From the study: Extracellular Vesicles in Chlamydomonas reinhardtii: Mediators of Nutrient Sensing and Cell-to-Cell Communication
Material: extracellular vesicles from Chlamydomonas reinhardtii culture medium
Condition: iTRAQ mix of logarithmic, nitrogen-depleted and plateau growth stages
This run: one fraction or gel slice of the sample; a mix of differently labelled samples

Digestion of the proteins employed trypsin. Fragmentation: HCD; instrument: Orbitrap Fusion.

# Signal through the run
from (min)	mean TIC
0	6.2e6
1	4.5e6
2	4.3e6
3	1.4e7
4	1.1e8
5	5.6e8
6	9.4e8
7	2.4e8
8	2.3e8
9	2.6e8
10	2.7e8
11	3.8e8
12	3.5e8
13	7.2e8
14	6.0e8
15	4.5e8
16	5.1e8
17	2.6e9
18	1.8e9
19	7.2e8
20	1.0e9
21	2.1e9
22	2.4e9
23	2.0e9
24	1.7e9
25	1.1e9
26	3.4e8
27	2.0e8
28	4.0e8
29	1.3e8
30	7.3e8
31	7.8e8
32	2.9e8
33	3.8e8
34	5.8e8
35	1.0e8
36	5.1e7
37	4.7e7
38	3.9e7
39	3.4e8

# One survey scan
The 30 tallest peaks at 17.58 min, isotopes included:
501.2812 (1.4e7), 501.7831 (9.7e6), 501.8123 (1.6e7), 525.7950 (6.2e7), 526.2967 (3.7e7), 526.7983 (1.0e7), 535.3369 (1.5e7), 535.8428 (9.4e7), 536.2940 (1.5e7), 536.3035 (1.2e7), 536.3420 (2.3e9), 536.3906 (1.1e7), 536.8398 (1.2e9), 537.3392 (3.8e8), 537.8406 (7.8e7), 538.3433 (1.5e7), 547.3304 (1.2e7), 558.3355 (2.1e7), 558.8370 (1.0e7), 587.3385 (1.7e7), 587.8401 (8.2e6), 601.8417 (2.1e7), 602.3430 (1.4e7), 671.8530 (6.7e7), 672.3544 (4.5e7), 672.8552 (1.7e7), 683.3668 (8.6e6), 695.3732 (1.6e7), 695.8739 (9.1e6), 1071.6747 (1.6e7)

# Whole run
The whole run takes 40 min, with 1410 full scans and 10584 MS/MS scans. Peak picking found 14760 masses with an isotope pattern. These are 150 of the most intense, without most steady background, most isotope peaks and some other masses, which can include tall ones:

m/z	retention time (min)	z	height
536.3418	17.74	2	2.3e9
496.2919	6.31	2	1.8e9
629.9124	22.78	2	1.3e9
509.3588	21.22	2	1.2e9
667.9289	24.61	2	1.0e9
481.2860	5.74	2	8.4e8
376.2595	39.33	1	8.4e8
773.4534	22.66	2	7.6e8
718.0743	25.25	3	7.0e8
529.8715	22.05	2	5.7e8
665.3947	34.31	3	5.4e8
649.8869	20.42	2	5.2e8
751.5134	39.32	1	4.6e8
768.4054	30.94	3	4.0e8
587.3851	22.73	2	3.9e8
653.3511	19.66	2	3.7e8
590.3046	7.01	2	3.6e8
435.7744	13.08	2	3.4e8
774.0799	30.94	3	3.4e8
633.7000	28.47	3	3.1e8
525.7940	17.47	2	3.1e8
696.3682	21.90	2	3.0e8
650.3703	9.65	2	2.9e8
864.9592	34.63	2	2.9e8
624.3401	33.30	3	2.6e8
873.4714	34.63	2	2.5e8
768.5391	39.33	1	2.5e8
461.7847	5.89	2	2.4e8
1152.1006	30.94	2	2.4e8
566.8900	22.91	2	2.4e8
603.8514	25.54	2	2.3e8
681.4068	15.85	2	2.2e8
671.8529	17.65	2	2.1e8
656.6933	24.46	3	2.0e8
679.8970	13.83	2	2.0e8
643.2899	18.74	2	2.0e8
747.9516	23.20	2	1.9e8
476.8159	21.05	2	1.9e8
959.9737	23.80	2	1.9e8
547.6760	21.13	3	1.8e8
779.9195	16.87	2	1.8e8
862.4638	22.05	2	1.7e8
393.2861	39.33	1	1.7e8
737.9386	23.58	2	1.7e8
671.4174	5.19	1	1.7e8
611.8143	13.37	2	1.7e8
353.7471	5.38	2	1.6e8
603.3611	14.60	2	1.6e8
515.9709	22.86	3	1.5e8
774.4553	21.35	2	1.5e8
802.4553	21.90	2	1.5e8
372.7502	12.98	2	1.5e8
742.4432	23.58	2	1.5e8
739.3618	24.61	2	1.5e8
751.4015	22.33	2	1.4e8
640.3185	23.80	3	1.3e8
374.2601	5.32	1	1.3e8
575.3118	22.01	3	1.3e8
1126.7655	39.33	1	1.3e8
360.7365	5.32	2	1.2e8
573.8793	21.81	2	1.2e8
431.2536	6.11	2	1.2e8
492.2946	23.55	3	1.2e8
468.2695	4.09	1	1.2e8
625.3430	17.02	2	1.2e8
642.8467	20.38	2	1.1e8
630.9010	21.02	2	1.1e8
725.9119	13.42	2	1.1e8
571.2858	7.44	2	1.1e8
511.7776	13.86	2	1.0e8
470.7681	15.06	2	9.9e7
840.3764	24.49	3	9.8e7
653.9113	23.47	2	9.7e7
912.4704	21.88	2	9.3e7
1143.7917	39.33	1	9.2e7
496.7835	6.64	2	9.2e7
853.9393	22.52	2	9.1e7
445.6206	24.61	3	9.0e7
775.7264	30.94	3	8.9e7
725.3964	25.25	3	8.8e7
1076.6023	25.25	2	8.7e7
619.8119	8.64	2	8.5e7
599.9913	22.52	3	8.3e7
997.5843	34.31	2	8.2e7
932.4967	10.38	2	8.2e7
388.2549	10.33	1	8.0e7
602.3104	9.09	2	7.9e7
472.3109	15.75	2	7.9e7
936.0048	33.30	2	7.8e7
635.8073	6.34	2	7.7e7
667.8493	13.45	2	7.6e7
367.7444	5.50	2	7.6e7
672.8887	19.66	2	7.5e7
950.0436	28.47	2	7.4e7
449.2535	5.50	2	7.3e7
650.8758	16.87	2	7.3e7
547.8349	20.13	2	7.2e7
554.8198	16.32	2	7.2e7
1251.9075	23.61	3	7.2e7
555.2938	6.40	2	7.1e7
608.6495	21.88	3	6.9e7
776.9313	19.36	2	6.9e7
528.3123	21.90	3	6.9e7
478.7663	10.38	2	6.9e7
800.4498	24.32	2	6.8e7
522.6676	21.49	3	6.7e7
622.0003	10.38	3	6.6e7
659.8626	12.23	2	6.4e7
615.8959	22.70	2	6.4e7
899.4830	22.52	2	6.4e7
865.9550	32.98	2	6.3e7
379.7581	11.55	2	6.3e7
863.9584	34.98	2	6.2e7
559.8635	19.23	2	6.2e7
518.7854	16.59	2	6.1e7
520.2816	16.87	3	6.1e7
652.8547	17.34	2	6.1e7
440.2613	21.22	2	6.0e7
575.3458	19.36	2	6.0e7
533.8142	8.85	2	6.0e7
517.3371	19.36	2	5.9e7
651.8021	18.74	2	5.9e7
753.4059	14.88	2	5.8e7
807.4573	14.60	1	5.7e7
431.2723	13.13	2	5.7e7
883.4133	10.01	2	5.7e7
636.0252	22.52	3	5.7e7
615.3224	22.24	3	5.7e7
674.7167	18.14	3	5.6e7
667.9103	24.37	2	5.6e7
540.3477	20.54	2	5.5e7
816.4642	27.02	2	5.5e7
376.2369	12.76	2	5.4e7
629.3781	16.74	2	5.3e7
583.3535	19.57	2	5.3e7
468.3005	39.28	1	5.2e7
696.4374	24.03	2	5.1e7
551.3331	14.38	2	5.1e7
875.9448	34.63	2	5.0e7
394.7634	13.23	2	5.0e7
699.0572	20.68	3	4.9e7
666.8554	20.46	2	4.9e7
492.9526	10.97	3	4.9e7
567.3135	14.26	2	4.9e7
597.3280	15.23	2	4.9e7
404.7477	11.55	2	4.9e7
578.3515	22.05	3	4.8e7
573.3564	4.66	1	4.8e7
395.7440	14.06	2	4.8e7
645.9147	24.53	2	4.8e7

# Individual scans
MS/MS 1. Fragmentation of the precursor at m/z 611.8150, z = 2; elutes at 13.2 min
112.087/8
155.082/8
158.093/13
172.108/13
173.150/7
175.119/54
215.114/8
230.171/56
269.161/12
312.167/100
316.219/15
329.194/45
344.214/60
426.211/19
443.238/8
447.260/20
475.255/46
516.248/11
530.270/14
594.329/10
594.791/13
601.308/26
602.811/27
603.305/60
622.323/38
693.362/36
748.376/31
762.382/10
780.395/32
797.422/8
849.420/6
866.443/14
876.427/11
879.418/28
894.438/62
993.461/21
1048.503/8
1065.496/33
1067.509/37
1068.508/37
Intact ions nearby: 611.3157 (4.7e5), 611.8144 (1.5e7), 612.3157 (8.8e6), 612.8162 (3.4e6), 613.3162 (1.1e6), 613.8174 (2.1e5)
Possible sequences:
  (+229.16)-NMFASNPGR (0.99)
Labelled peaks: y3-NH3 at 312.167, b6 at 894.438, precursor-NH3(2+) at 603.305, b1 at 344.214, whole tag at 230.171, y1 at 175.119, b2 at 475.255, y3 at 329.194, b3 at 622.323, b4 at 693.362, b5 at 780.395, y7 at 748.376, y8 at 879.418, precursor-H2O(2+) at 602.811, y6 at 601.308, a2 at 447.260, y4-NH3 at 426.211, a1 at 316.219, y5 at 530.270, a6 at 866.443, y1-NH3 at 158.093, b6-H2O at 876.427, a3 at 594.329, b5-H2O at 762.382, y4 at 443.238, y2-NH3 at 215.114, imm R-NH3 at 112.087, b8 at 1048.503, internal-PG at 155.082

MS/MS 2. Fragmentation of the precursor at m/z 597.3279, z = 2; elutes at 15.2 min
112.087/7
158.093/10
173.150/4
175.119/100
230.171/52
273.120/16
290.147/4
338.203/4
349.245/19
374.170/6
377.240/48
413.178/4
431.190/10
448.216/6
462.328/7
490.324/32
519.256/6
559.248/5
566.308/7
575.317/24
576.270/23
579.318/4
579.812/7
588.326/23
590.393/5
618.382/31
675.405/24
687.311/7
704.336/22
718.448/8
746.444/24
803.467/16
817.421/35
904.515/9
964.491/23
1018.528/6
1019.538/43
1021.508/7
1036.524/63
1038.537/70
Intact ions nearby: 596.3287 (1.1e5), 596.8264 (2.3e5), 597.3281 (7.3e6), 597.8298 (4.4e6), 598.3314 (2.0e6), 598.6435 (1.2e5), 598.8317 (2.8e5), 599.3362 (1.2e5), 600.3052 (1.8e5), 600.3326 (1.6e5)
Possible sequences:
  (+229.16)-FLQGAGTDR (0.99)
Labelled peaks: y1 at 175.119, whole tag at 230.171, b1 at 377.240, b8 at 1019.538, y8 at 817.421, b2 at 490.324, b3 at 618.382, b5 at 746.444, b4 at 675.405, precursor-H2O(2+) at 588.326, y6 at 576.270, y7 at 704.336, a1 at 349.245, b6 at 803.467, y2-NH3 at 273.120, y1-NH3 at 158.093, y4-NH3 at 431.190, b7 at 904.515, a5 at 718.448, y7-NH3 at 687.311, a2 at 462.328, imm R-NH3 at 112.087, y5 at 519.256, y3-NH3 at 374.170, y4 at 448.216, y6-NH3 at 559.248, a3 at 590.393, y2 at 290.147

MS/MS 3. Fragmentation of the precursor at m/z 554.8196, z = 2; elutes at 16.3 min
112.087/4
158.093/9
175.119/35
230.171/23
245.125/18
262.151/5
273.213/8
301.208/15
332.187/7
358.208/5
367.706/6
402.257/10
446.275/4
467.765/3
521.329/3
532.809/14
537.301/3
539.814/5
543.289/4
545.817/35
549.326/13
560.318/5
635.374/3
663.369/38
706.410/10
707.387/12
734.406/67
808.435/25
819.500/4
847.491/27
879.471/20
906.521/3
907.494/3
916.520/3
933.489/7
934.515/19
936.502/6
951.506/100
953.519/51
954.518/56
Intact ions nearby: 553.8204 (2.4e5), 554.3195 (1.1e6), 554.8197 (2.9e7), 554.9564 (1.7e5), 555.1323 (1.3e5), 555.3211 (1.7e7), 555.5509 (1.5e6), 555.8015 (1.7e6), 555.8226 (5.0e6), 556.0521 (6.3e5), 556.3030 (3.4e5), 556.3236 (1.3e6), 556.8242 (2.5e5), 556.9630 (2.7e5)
Possible sequences:
  (+229.16)-ATFNALSR (0.99)
Labelled peaks: b5 at 734.406, b4 at 663.369, precursor-H2O(2+) at 545.817, y1 at 175.119, b6 at 847.491, y7 at 808.435, whole tag at 230.171, b7 at 934.515, y2-NH3 at 245.125, b1 at 301.208, b3 at 549.326, y6 at 707.387, a5 at 706.410, b2 at 402.257, y1-NH3 at 158.093, a1 at 273.213, y3-NH3 at 358.208, y5 at 560.318, y2 at 262.151, y4 at 446.275, a6 at 819.500, imm R-NH3 at 112.087, y5-NH3 at 543.289, b7-H2O at 916.520, a4 at 635.374, a3 at 521.329

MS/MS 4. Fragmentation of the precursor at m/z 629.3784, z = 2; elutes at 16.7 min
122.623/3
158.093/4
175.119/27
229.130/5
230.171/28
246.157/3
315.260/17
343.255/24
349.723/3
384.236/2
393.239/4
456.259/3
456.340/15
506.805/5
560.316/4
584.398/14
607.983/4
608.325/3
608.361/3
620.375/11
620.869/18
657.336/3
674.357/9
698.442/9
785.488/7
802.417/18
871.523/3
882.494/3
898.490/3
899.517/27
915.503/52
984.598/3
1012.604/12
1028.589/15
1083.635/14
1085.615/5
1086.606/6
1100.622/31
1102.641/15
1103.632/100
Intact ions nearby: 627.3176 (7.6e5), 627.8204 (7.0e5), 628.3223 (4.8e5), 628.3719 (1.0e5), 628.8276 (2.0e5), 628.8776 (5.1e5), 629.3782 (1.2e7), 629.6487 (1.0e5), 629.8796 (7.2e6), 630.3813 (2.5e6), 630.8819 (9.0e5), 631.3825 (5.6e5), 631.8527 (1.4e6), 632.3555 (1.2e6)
Possible sequences:
  (+229.16)-ILQNSNLAR (0.99)
Labelled peaks: y8 at 915.503, whole tag at 230.171, b6 at 899.517, y1 at 175.119, b1 at 343.255, precursor-NH3(2+) at 620.869, y7 at 802.417, a1 at 315.260, b2 at 456.340, b3 at 584.398, b8 at 1083.635, b7 at 1012.604, precursor-H2O(2+) at 620.375, y6 at 674.357, b4 at 698.442, y2-NH3 at 229.130, y5 at 560.316, y1-NH3 at 158.093, y4-NH3 at 456.259, a6 at 871.523, y6-NH3 at 657.336, y2 at 246.157, b6-NH3 at 882.494

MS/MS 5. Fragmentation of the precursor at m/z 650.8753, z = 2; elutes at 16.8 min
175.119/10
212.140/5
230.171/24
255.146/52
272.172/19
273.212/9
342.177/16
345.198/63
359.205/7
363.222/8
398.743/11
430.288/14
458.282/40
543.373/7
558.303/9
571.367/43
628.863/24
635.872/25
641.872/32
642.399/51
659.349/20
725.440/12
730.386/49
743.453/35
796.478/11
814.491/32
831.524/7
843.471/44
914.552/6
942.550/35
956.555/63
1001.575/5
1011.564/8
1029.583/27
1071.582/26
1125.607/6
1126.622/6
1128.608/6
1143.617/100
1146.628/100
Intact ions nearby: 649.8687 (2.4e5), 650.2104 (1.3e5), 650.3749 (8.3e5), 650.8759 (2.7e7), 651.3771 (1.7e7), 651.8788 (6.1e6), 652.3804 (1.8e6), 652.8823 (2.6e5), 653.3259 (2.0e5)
Possible sequences:
  (+229.16)-DLLATAQSPR (0.99)
Labelled peaks: y9 at 956.555, b1 at 345.198, y2-NH3 at 255.146, b4 at 642.399, y7 at 730.386, y8 at 843.471, b3 at 571.367, b2 at 458.282, b5 at 743.453, b7 at 942.550, precursor-H2O(2+) at 641.872, b6 at 814.491, b8 at 1029.583, whole tag at 230.171, y6 at 659.349, y2 at 272.172, y3-NH3 at 342.177, a2 at 430.288, b5-H2O at 725.440, b6-H2O at 796.478, y1 at 175.119, y5 at 558.303, b8-H2O at 1011.564, y3 at 359.205, a3 at 543.373, a7 at 914.552

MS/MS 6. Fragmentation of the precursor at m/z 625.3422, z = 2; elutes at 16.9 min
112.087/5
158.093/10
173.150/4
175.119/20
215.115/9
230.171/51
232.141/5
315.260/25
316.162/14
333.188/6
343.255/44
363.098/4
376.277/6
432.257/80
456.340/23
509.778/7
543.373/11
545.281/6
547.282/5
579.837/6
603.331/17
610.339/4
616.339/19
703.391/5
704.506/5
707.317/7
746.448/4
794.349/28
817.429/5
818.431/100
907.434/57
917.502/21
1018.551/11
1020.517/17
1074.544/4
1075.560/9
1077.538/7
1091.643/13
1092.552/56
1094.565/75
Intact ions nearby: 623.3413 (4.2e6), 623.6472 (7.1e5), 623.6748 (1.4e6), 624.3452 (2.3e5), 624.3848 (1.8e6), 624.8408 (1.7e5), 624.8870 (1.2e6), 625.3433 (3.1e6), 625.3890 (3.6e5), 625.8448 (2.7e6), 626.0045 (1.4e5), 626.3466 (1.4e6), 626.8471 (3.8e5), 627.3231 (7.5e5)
Possible sequences:
  (+229.16)-ILSC(+57.02)DVTGR (0.99)
Labelled peaks: b5 at 818.431, y4 at 432.257, y8 at 907.434, whole tag at 230.171, b1 at 343.255, y7 at 794.349, a1 at 315.260, b2 at 456.340, b6 at 917.502, y1 at 175.119, precursor-H2O(2+) at 616.339, y3-NH3 at 316.162, b7 at 1018.551, b3 at 543.373, y1-NH3 at 158.093, y2-NH3 at 215.115, b8 at 1075.560, y6 at 707.317, y3 at 333.188, y5 at 547.282, y2 at 232.141, imm R-NH3 at 112.087, internal-SC(+57.02)D at 363.098

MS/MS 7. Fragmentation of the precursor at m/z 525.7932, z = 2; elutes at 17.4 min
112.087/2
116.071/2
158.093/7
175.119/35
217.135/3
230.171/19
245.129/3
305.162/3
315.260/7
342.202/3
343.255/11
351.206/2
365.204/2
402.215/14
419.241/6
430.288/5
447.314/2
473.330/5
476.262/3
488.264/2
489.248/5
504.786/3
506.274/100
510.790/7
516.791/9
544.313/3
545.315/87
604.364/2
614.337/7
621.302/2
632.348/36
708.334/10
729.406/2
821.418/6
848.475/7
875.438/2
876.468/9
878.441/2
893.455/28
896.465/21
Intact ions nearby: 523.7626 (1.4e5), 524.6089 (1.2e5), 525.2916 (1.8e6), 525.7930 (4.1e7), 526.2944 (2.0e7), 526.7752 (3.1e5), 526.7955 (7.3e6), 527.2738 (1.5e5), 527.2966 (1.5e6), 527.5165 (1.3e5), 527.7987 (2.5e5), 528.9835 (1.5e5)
Possible sequences:
  (+229.16)-LSDSPFR (0.99)
Labelled peaks: y4 at 506.274, b3 at 545.315, b4 at 632.348, y1 at 175.119, whole tag at 230.171, y3-NH3 at 402.215, b1 at 343.255, y6 at 708.334, b6 at 876.468, precursor-H2O(2+) at 516.791, b4-H2O at 614.337, y1-NH3 at 158.093, a1 at 315.260, a6 at 848.475, y3 at 419.241, y4-NH3 at 489.248, b2 at 430.288, y2-NH3 at 305.162, y4-NH3(2+) at 245.129, y5 at 621.302, imm R-NH3 at 112.087, y4-H2O at 488.264, b5 at 729.406

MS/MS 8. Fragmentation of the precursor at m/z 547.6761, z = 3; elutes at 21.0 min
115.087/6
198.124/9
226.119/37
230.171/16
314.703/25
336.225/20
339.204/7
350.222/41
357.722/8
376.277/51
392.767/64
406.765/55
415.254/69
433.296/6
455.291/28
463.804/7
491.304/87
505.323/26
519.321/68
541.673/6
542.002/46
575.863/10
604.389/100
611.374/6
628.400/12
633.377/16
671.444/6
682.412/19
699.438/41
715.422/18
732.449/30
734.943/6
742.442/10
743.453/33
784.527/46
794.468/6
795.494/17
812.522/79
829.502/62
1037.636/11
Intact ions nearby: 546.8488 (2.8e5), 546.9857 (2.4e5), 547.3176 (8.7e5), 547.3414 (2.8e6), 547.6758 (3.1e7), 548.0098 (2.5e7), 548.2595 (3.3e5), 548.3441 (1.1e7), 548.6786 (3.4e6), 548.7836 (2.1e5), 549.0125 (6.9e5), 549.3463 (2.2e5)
Possible sequences:
  (+229.16)-RIEAIPQIDK(+229.16) (0.99)
Labelled peaks: y3 at 604.389, y2 at 491.304, b5 at 812.522, y5(2+) at 415.254, b7(2+) at 519.321, y5 at 829.502, b5(2+) at 406.765, y1 at 376.277, a5 at 784.527, precursor-NH3(3+) at 542.002, b4(2+) at 350.222, b4 at 699.438, internal-PQ at 226.119, y4 at 732.449, b6(2+) at 455.291, b3(2+) at 314.703, b4-NH3 at 682.412, y4-NH3 at 715.422, b5-NH3 at 795.494, b9(2+) at 633.377, whole tag at 230.171, b3 at 628.400, b7 at 1037.636, b8(2+) at 575.863, internal-PQ-CO at 198.124, y4-H2O(2+) at 357.722, internal-IPQ at 339.204, precursor-H2O(3+) at 541.673, b3-NH3 at 611.374, a4 at 671.444

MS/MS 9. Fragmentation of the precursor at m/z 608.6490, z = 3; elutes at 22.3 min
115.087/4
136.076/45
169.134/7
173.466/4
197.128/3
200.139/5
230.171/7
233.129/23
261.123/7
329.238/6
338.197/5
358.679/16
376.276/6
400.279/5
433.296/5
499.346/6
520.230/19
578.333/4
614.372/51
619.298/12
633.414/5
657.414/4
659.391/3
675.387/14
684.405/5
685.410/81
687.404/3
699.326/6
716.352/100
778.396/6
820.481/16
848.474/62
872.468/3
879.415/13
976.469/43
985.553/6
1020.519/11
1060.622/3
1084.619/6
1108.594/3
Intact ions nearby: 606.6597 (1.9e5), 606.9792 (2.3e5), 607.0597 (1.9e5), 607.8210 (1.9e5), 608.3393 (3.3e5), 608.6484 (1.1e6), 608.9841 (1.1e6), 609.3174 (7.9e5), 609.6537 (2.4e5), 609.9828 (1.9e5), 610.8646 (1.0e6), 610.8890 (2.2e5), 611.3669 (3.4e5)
Possible sequences:
  (+229.16)-VAVDAYPYPVGQC(+57.02)R (0.99)
Labelled peaks: y6 at 716.352, b5 at 685.410, b6 at 848.474, b4 at 614.372, imm Y at 136.076, y8 at 976.469, internal-YP-CO at 233.129, y4 at 520.230, y6(2+) at 358.679, a6 at 820.481, y7 at 879.415, y5 at 619.298, whole tag at 230.171, internal-PV-CO at 169.134, internal-YP at 261.123, b3 at 499.346, b1 at 329.238, y6-NH3 at 699.326, b2 at 400.279, a5 at 657.414, b8 at 1108.594, internal-PV at 197.128

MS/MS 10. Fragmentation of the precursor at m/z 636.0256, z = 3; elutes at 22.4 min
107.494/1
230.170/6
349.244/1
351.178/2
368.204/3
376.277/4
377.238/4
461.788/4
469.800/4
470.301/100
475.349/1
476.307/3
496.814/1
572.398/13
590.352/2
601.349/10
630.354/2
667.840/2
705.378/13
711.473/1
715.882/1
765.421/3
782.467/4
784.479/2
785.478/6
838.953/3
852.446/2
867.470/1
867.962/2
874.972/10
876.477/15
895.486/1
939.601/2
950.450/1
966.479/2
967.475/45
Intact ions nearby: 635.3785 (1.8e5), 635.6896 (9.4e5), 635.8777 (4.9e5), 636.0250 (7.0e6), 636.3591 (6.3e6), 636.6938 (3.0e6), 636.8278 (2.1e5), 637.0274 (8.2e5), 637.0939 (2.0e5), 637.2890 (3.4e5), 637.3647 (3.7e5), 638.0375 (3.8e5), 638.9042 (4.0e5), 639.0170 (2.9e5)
Possible sequences:
  (+229.16)-FVNDFDPNRPVK(+229.16) (0.99)
Labelled peaks: y6(2+) at 470.301, b6 at 967.475, b4 at 705.378, y3 at 572.398, y8(2+) at 601.349, whole tag at 230.170, y6-NH3(2+) at 461.788, b1 at 377.238, y1 at 376.277, y11(2+) at 765.421, b2 at 476.307, internal-PNR at 368.204, b9(2+) at 667.840, b5 at 852.446, b3 at 590.352, y6 at 939.601, precursor-NH3(3+) at 630.354, b6-NH3 at 950.450, y10(2+) at 715.882, a1 at 349.244, y4-NH3 at 711.473, y2 at 475.349

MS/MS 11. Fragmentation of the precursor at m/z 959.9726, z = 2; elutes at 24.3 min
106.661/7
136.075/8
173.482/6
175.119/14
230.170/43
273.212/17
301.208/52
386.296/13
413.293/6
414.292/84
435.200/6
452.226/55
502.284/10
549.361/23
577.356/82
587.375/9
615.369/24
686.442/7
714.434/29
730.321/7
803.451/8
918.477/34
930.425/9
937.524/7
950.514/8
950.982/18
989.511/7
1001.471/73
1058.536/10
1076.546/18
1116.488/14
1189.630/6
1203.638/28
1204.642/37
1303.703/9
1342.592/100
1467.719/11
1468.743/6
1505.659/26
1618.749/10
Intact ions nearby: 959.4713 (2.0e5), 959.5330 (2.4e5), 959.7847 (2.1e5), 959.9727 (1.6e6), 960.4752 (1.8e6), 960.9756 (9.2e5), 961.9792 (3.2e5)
Possible sequences:
  (+229.16)-ALYPEDASIYDNYR (0.99)
Labelled peaks: y11 at 1342.592, b2 at 414.292, b3 at 577.356, y8 at 1001.471, y3 at 452.226, b1 at 301.208, whole tag at 230.170, b6 at 918.477, y12 at 1505.659, a3 at 549.361, b8 at 1076.546, a1 at 273.212, y1 at 175.119, y9 at 1116.488, a2 at 386.296, b11 at 1467.719, y13 at 1618.749, b8-H2O at 1058.536, y7 at 930.425, b5 at 803.451, imm Y at 136.075, y5 at 730.321, b7 at 989.511, y3-NH3 at 435.200, b9 at 1189.630

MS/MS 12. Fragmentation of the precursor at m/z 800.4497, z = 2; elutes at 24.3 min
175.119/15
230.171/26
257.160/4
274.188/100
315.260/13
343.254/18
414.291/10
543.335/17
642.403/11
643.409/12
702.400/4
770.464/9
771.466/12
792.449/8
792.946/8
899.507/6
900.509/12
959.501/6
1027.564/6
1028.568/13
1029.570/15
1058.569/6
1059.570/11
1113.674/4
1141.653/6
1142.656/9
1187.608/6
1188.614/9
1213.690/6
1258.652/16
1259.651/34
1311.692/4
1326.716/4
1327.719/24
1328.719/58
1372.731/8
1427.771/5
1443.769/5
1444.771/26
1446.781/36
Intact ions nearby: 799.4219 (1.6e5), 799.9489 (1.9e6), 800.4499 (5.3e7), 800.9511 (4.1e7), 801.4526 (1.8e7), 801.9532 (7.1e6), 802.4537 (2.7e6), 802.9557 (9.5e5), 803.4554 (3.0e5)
Possible sequences:
  (+229.16)-IAEVQEQIADVR (0.99)
Labelled peaks: y2 at 274.188, whole tag at 230.171, b1 at 343.254, b3 at 543.335, y1 at 175.119, a1 at 315.260, b4 at 642.403, b2 at 414.291, b5 at 770.464, b6 at 899.507, b7 at 1027.564, b10 at 1326.716, y2-NH3 at 257.160

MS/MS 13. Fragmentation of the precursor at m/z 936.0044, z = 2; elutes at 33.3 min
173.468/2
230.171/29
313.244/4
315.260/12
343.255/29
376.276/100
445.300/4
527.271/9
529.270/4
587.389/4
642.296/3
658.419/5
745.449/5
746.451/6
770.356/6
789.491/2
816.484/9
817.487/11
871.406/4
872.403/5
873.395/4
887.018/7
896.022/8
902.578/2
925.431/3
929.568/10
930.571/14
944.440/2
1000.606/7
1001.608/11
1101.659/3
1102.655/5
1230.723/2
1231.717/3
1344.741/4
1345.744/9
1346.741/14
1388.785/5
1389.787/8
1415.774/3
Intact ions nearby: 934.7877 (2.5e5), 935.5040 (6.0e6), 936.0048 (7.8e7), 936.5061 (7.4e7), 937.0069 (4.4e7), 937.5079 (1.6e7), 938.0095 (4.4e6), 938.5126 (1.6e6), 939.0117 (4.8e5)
Possible sequences:
  (+229.16)-LPFASALATGADC(+47.98)K(+229.16) (0.90)
Labelled peaks: y1 at 376.276, whole tag at 230.171, b1 at 343.255, a1 at 315.260, b7 at 929.568, y2 at 527.271, b6 at 816.484, b8 at 1000.606, y5 at 770.356, b5 at 745.449, b4 at 658.419, y6 at 871.406, b12 at 1344.741, b9 at 1101.659, y3 at 642.296

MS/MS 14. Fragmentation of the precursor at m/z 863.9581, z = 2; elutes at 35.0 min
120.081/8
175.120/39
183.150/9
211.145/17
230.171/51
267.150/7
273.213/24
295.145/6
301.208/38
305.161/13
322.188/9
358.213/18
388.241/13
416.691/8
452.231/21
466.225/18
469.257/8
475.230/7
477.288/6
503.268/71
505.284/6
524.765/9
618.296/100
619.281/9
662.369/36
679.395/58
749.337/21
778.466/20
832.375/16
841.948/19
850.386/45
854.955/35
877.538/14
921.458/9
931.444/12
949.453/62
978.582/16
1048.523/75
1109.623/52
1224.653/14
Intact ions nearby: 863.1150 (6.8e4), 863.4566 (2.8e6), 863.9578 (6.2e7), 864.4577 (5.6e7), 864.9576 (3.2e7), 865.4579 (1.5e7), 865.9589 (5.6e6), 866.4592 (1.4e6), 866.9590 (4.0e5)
Possible sequences:
  (+229.16)-ASDDMTVVPLFFR (0.99)
Labelled peaks: b4 at 618.296, b8 at 1048.523, b3 at 503.268, b7 at 949.453, y5 at 679.395, y9 at 1109.623, whole tag at 230.171, b6 at 850.386, y1 at 175.120, b1 at 301.208, y5-NH3 at 662.369, precursor-H2O(2+) at 854.955, a1 at 273.213, b5 at 749.337, y3-NH3 at 452.231, y6 at 778.466, internal-PLF at 358.213, internal-PL at 211.145, y8 at 978.582, b6-H2O at 832.375, y10 at 1224.653, y7 at 877.538, b2 at 388.241, y2-NH3 at 305.161, b7-H2O at 931.444, y2 at 322.188, internal-PL-CO at 183.150, a7 at 921.458, y3 at 469.257, imm F at 120.081, internal-FF-CO at 267.150, internal-PLFF at 505.284, internal-FF at 295.145

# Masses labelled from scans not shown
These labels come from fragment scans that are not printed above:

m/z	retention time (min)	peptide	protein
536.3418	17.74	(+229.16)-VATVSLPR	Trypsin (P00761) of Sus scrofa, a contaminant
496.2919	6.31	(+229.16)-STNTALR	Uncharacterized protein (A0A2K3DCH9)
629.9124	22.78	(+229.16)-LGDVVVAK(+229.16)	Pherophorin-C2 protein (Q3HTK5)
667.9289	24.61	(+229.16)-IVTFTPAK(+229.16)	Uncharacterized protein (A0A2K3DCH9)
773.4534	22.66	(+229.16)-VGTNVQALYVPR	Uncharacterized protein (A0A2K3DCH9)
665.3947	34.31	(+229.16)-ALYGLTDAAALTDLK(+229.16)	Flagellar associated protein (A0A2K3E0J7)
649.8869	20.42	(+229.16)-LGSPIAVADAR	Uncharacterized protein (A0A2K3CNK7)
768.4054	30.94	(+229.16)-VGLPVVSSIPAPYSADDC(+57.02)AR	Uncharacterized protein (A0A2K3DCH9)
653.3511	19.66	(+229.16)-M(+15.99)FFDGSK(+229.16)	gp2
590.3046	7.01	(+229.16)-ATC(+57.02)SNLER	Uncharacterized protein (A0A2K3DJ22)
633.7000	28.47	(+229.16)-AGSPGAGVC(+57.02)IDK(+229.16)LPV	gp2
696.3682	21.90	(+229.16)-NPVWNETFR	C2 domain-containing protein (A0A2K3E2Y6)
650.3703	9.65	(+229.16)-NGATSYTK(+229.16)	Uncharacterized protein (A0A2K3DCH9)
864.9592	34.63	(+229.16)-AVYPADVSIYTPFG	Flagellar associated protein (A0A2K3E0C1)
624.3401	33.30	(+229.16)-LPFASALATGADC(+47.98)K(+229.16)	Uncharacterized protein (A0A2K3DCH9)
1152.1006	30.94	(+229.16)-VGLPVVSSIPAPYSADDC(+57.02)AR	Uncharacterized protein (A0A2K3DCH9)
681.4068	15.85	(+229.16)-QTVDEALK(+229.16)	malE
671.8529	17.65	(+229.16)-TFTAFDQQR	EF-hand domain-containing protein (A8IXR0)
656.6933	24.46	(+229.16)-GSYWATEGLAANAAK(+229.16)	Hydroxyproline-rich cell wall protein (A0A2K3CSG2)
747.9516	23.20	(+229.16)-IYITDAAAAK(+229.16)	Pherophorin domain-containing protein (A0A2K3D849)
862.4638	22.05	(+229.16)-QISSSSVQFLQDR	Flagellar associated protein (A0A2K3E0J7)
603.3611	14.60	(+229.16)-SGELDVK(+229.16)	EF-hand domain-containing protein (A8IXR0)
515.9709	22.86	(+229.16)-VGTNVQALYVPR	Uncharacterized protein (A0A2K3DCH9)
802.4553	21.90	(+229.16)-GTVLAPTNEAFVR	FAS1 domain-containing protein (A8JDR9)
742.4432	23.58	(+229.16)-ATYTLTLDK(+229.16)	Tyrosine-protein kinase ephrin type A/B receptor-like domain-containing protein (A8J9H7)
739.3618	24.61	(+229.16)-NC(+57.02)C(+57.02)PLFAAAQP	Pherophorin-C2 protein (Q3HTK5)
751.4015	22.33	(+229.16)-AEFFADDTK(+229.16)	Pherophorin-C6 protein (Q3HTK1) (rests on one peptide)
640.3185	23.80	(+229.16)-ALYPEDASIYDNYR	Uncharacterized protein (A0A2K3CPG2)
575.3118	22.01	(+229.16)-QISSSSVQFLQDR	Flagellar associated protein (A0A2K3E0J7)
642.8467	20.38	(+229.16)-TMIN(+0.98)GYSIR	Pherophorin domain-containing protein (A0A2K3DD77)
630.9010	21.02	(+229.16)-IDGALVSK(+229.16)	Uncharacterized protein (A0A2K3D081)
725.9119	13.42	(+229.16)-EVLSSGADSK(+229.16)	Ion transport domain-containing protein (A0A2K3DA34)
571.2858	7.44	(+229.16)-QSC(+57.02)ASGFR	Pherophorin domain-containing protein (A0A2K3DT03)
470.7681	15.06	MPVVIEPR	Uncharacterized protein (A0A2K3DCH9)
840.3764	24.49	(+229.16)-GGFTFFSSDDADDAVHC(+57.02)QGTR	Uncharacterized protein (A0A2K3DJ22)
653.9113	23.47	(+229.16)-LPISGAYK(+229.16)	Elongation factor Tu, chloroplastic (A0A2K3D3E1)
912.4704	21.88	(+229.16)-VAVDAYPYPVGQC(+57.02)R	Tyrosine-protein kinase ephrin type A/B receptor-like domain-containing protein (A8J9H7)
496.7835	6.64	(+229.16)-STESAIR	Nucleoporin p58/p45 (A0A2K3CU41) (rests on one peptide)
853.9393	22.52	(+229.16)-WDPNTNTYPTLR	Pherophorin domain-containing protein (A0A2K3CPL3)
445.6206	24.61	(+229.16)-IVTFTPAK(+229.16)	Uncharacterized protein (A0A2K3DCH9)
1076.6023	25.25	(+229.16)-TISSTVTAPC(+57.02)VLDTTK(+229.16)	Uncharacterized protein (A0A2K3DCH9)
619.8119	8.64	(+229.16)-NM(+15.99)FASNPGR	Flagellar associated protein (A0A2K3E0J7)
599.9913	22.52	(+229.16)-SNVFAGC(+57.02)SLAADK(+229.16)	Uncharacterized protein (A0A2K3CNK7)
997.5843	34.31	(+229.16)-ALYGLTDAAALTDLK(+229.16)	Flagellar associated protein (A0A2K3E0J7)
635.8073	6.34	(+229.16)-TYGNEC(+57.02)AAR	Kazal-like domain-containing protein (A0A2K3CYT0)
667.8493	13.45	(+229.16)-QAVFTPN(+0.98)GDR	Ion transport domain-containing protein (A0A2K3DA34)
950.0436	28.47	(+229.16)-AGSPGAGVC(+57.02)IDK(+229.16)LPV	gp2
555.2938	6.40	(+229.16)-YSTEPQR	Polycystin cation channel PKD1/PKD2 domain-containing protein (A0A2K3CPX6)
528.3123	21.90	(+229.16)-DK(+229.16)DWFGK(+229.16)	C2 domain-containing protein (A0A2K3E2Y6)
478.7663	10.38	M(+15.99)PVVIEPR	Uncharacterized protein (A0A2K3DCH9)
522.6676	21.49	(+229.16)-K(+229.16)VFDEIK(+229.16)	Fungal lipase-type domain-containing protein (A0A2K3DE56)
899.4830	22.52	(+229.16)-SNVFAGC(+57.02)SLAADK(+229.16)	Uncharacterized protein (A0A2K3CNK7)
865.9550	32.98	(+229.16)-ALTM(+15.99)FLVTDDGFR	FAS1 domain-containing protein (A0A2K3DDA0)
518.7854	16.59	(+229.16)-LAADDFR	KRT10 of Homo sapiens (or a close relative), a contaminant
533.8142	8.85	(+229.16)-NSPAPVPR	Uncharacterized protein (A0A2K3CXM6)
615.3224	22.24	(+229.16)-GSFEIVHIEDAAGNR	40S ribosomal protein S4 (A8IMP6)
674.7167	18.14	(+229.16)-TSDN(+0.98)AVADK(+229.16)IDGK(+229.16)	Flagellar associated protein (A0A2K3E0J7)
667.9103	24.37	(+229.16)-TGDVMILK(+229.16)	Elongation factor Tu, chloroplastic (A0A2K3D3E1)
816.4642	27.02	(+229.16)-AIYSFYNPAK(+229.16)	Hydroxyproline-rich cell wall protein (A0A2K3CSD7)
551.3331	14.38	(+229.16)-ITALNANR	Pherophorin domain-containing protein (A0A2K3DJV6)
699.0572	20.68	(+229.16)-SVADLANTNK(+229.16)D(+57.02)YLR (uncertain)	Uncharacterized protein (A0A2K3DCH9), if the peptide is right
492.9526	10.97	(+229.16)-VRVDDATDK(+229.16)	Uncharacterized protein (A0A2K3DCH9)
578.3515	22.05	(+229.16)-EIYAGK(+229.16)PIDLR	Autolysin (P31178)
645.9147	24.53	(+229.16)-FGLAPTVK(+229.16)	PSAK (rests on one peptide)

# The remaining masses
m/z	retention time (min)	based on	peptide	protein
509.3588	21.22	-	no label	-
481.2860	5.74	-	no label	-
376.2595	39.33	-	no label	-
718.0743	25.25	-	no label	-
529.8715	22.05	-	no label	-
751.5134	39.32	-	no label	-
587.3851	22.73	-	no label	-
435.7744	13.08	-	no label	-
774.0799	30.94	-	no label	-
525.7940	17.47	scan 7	(+229.16)-LSDSPFR	Pherophorin domain-containing protein (A0A2K3D849)
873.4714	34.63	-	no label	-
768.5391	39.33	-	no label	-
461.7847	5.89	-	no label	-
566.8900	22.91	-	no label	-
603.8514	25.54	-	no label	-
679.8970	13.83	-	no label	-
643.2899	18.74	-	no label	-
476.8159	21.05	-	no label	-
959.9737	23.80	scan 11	(+229.16)-ALYPEDASIYDNYR	Uncharacterized protein (A0A2K3CPG2)
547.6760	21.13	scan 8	(+229.16)-RIEAIPQIDK(+229.16)	Glutathione S-transferase class-mu 26 kDa isozyme (P08515)
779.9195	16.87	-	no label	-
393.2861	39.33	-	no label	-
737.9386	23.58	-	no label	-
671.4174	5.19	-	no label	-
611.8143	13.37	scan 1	(+229.16)-NMFASNPGR	Flagellar associated protein (A0A2K3E0J7)
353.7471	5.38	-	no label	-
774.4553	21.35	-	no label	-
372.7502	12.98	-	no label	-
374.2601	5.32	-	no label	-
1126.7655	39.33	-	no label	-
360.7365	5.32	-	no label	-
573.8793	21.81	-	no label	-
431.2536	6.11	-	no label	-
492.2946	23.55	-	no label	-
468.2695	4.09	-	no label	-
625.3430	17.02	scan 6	(+229.16)-ILSC(+57.02)DVTGR	Ion transport domain-containing protein (A0A2K3DA34)
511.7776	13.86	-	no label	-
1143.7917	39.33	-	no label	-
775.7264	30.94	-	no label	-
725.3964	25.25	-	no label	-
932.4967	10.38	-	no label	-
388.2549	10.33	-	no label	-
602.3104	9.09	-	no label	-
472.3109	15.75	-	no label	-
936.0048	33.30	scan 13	(+229.16)-LPFASALATGADC(+47.98)K(+229.16)	Uncharacterized protein (A0A2K3DCH9)
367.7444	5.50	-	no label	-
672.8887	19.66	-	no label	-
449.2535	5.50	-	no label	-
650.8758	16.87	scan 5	(+229.16)-DLLATAQSPR	Uncharacterized protein (A0A2K3CXM6)
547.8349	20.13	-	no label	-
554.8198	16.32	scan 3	(+229.16)-ATFNALSR	Small ribosomal subunit protein uS5 (A0A2K3E794)
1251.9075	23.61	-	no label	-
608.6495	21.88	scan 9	(+229.16)-VAVDAYPYPVGQC(+57.02)R	Tyrosine-protein kinase ephrin type A/B receptor-like domain-containing protein (A8J9H7)
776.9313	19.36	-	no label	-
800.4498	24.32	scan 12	(+229.16)-IAEVQEQIADVR	Polycystin cation channel PKD1/PKD2 domain-containing protein (A0A2K3CPX6)
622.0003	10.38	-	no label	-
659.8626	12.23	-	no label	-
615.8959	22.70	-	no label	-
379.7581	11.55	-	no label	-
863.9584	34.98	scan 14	(+229.16)-ASDDMTVVPLFFR	Uncharacterized protein (A0A2K3E0A7)
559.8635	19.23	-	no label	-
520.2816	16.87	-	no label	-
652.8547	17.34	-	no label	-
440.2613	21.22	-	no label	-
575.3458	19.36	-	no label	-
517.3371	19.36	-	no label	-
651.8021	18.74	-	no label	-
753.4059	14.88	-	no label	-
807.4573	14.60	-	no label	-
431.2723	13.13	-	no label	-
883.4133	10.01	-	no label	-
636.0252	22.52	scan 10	(+229.16)-FVNDFDPNRPVK(+229.16)	Pherophorin domain-containing protein (A0A2K3DW03)
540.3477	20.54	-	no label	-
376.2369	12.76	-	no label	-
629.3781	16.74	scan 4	(+229.16)-ILQNSNLAR	LAO1
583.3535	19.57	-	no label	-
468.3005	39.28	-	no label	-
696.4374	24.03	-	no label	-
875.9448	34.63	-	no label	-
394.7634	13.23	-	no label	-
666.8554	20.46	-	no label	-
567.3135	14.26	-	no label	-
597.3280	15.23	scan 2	(+229.16)-FLQGAGTDR	PHOT
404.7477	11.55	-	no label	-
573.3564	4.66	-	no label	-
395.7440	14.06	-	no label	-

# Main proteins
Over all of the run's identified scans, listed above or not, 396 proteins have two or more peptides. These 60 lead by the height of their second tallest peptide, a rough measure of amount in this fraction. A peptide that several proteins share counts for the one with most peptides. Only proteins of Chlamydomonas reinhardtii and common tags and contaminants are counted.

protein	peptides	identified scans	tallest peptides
Uncharacterized protein (CHLRE_09g392867v5, A0A2K3DCH9)	112	213	1.8e9 1.0e9 7.6e8
Cell wall glycoprotein GP2 (gp2, A1KR25)	14	24	3.7e8 3.1e8 9.4e6
Pherophorin domain-containing protein (CHLRE_11g468359v5, A0A2K3D849)	7	15	3.1e8 1.9e8 7.2e6
Flagellar associated protein (CHLRE_02g081050v5, A0A2K3E0J7)	12	44	5.4e8 1.7e8 1.7e8
EF-hand domain-containing protein (CHLRE_03g200050v5, A8IXR0)	3	4	2.1e8 1.6e8 1.2e7
Pherophorin-C2 protein (Q3HTK5)	12	49	1.3e9 1.5e8 1.4e7
Ion transport domain-containing protein (CHLRE_10g434600v5, A0A2K3DA34)	24	41	1.2e8 1.1e8 7.6e7
Uncharacterized protein (CHLRE_07g321400v5, A0A2K3DJ22)	21	33	3.6e8 9.8e7 2.4e7
Tyrosine-protein kinase ephrin type A/B receptor-like domain-containing protein (CHLRE_16g650600v5, A8J9H7)	15	32	1.5e8 9.3e7 3.7e7
Uncharacterized protein (CHLRE_18g750047v5, A0A2K3CNK7)	33	47	5.2e8 8.3e7 3.6e7
C2 domain-containing protein (CHLRE_02g110350v5, A0A2K3E2Y6)	2	12	3.0e8 6.9e7
Polycystin cation channel PKD1/PKD2 domain-containing protein (CHLRE_17g715300v5, A0A2K3CPX6)	6	12	7.1e7 6.8e7 1.6e7
Uncharacterized protein (CHLRE_14g616700v5, A0A2K3CXM6)	3	4	7.3e7 6.0e7 2.0e6
Elongation factor Tu, chloroplastic (CHLRE_12g498600v5, A0A2K3D3E1)	15	27	9.7e7 5.6e7 3.3e7
Hydroxyproline-rich cell wall protein (CHLRE_16g693600v5, A0A2K3CSD7)	3	10	5.5e7 4.6e7 2.5e5
FAS1 domain-containing protein (CHLRE_12g492600v5, A8JDR9)	2	6	1.5e8 4.6e7
Uncharacterized protein (CHLRE_13g577352v5, A0A2K3D081)	5	10	1.1e8 4.3e7 2.5e6
Fungal lipase-type domain-containing protein (CHLRE_09g390615v5, A0A2K3DE56)	8	11	6.7e7 3.2e7 3.2e7
Carbonic anhydrase 1 (CAH1, P20507)	6	10	3.6e7 3.0e7 2.0e7
Fibrocystin-L (CHLRE_07g340450v5, A0A2K3DKH4)	16	25	3.3e7 2.8e7 2.2e7
Keratin, type I cytoskeletal 10 (KRT10, P13645, Homo sapiens), a common contaminant	9	14	6.1e7 2.8e7 1.8e7
Ribulose bisphosphate carboxylase large chain (rbcL, P00877)	8	14	3.6e7 2.8e7 4.1e6
Hydroxyproline-rich cell wall protein (CHLRE_16g693500v5, A0A2K3CSG2)	3	17	2.0e8 2.2e7 1.2e6
Phototropin (PHOT, Q8LPD9)	4	4	4.9e7 2.2e7 3.1e6
Maltose/maltodextrin-binding periplasmic protein (malE, P0AEX9, Escherichia coli)	12	21	2.2e8 2.1e7 7.4e6
ABC transporter domain-containing protein (CHLRE_14g618400v5, A0A2K3CXR7)	4	6	2.3e7 2.1e7 3.9e6
Pherophorin domain-containing protein (CHLRE_09g396100v5, A0A2K3DD77)	6	8	1.1e8 2.0e7 7.3e5
Glutathione S-transferase class-mu 26 kDa isozyme (P08515, Schistosoma japonicum)	6	14	1.8e8 1.9e7 1.4e7
Calcium-transporting ATPase (CHLRE_02g145100v5, A0A2K3E3U6)	6	10	3.1e7 1.9e7 3.8e6
Large ribosomal subunit protein uL1 (RPL10A, Q9SW75)	4	5	4.7e7 1.9e7 7.8e6
Uncharacterized protein (CHLRE_02g077850v5, A0A2K3E0A7)	5	12	6.2e7 1.8e7 1.1e7
Nop domain-containing protein (CHLRE_10g441400v5, A0A2K3DAI9)	2	3	1.8e7 1.7e7
Flagellar associated protein (CHLRE_14g614850v5, A0A2K3CXH6)	5	6	2.2e7 1.6e7 8.0e6
Calcium/calmodulin-dependent protein kinase II association-domain domain-containing protein (CHLRE_16g661850v5, A0A2K3CTK5)	2	3	2.3e7 1.6e7
Small ribosomal subunit protein uS9c (CHLRE_13g573351v5, A8HSU7)	2	3	1.9e7 1.5e7
40S ribosomal protein S25 (CHLRE_08g382500v5, A8IZ36)	2	3	1.4e7 1.4e7
Transmembrane 9 superfamily member (CHLRE_10g439850v5, A8IIL1)	4	6	1.5e7 1.3e7 1.2e7
14-3-3-like protein (erb14, Q7X7A7)	4	5	2.6e7 1.3e7 2.0e6
Uncharacterized protein (CHLRE_01g010400v5, A8HP72)	2	5	2.0e7 1.2e7
Protein kinase domain-containing protein (CHLRE_03g168150v5, A0A2K3DWW9)	4	4	2.1e7 1.2e7 5.3e6
Golgi apparatus protein 1 (CHLRE_01g005050v5, A8JFZ2)	9	11	3.5e7 1.1e7 8.4e6
L-amino acid oxidase catalytic subunit M[alpha] (LAO1, O04923)	6	9	5.3e7 1.1e7 3.9e6
cGMP-dependent protein kinase (CHLRE_16g663200v5, A0A2K3CTP9)	6	8	1.9e7 1.1e7 8.1e6
Pherophorin domain-containing protein (CHLRE_04g221450v5, A0A2K3DUA6)	5	6	1.6e7 1.1e7 8.2e6
60S ribosomal protein L18a (CHLRE_01g047750v5, A8HN50)	3	6	1.8e7 1.1e7 3.4e6
Keratin, type I cytoskeletal 9 (KRT9, P35527, Homo sapiens), a common contaminant	3	4	1.8e7 1.1e7 4.5e6
Small ribosomal subunit protein uS13 (RPS18, P49202)	2	2	2.4e7 1.1e7
1,3-beta-glucan synthase (CHLRE_13g574900v5, A0A2K3CZX6)	13	18	2.1e7 1.0e7 7.1e6
Plasma membrane ATPase (CHLRE_03g164600v5, A8IFK0)	4	6	1.4e7 9.9e6 9.2e6
Small ribosomal subunit protein uS5 (CHLRE_01g039250v5, A0A2K3E794)	2	3	7.2e7 9.7e6
Uncharacterized protein (CHLRE_06g298500v5, A0A2K3DQR9)	4	6	3.1e7 9.5e6 0
40S ribosomal protein S3 (CHLRE_02g102250v5, A0A2K3E2C7)	2	4	2.0e7 9.4e6
Chitinase (CHLRE_10g458350v5, A0A2K3DBP7)	13	20	1.2e7 8.8e6 8.0e6
Pherophorin domain-containing protein (CHLRE_05g238650v5, A0A2K3DT03)	3	5	1.1e8 8.8e6 5.9e6
FAS1 domain-containing protein (CHLRE_09g394200v5, A0A2K3DDA0)	17	25	6.3e7 8.6e6 7.4e6
Peptidase M11 gametolysin domain-containing protein (CHLRE_03g144564v5, A8J363)	4	7	1.8e7 8.6e6 9.6e5
Uncharacterized protein (CHLRE_08g359750v5, A8JGF8)	4	5	1.5e7 8.5e6 4.4e6
Fe-assimilating protein 1 (h43, Q9LD42)	3	4	3.2e7 8.0e6 0
Nucleolar protein 56 (CHLRE_12g525200v5, A0A2K3D4E7)	3	3	9.4e6 8.0e6 7.1e5
UDP-3-O-acyl-N-acetylglucosamine deacetylase (CHLRE_16g653350v5, A0A2K3CSZ9)	2	2	1.6e7 7.6e6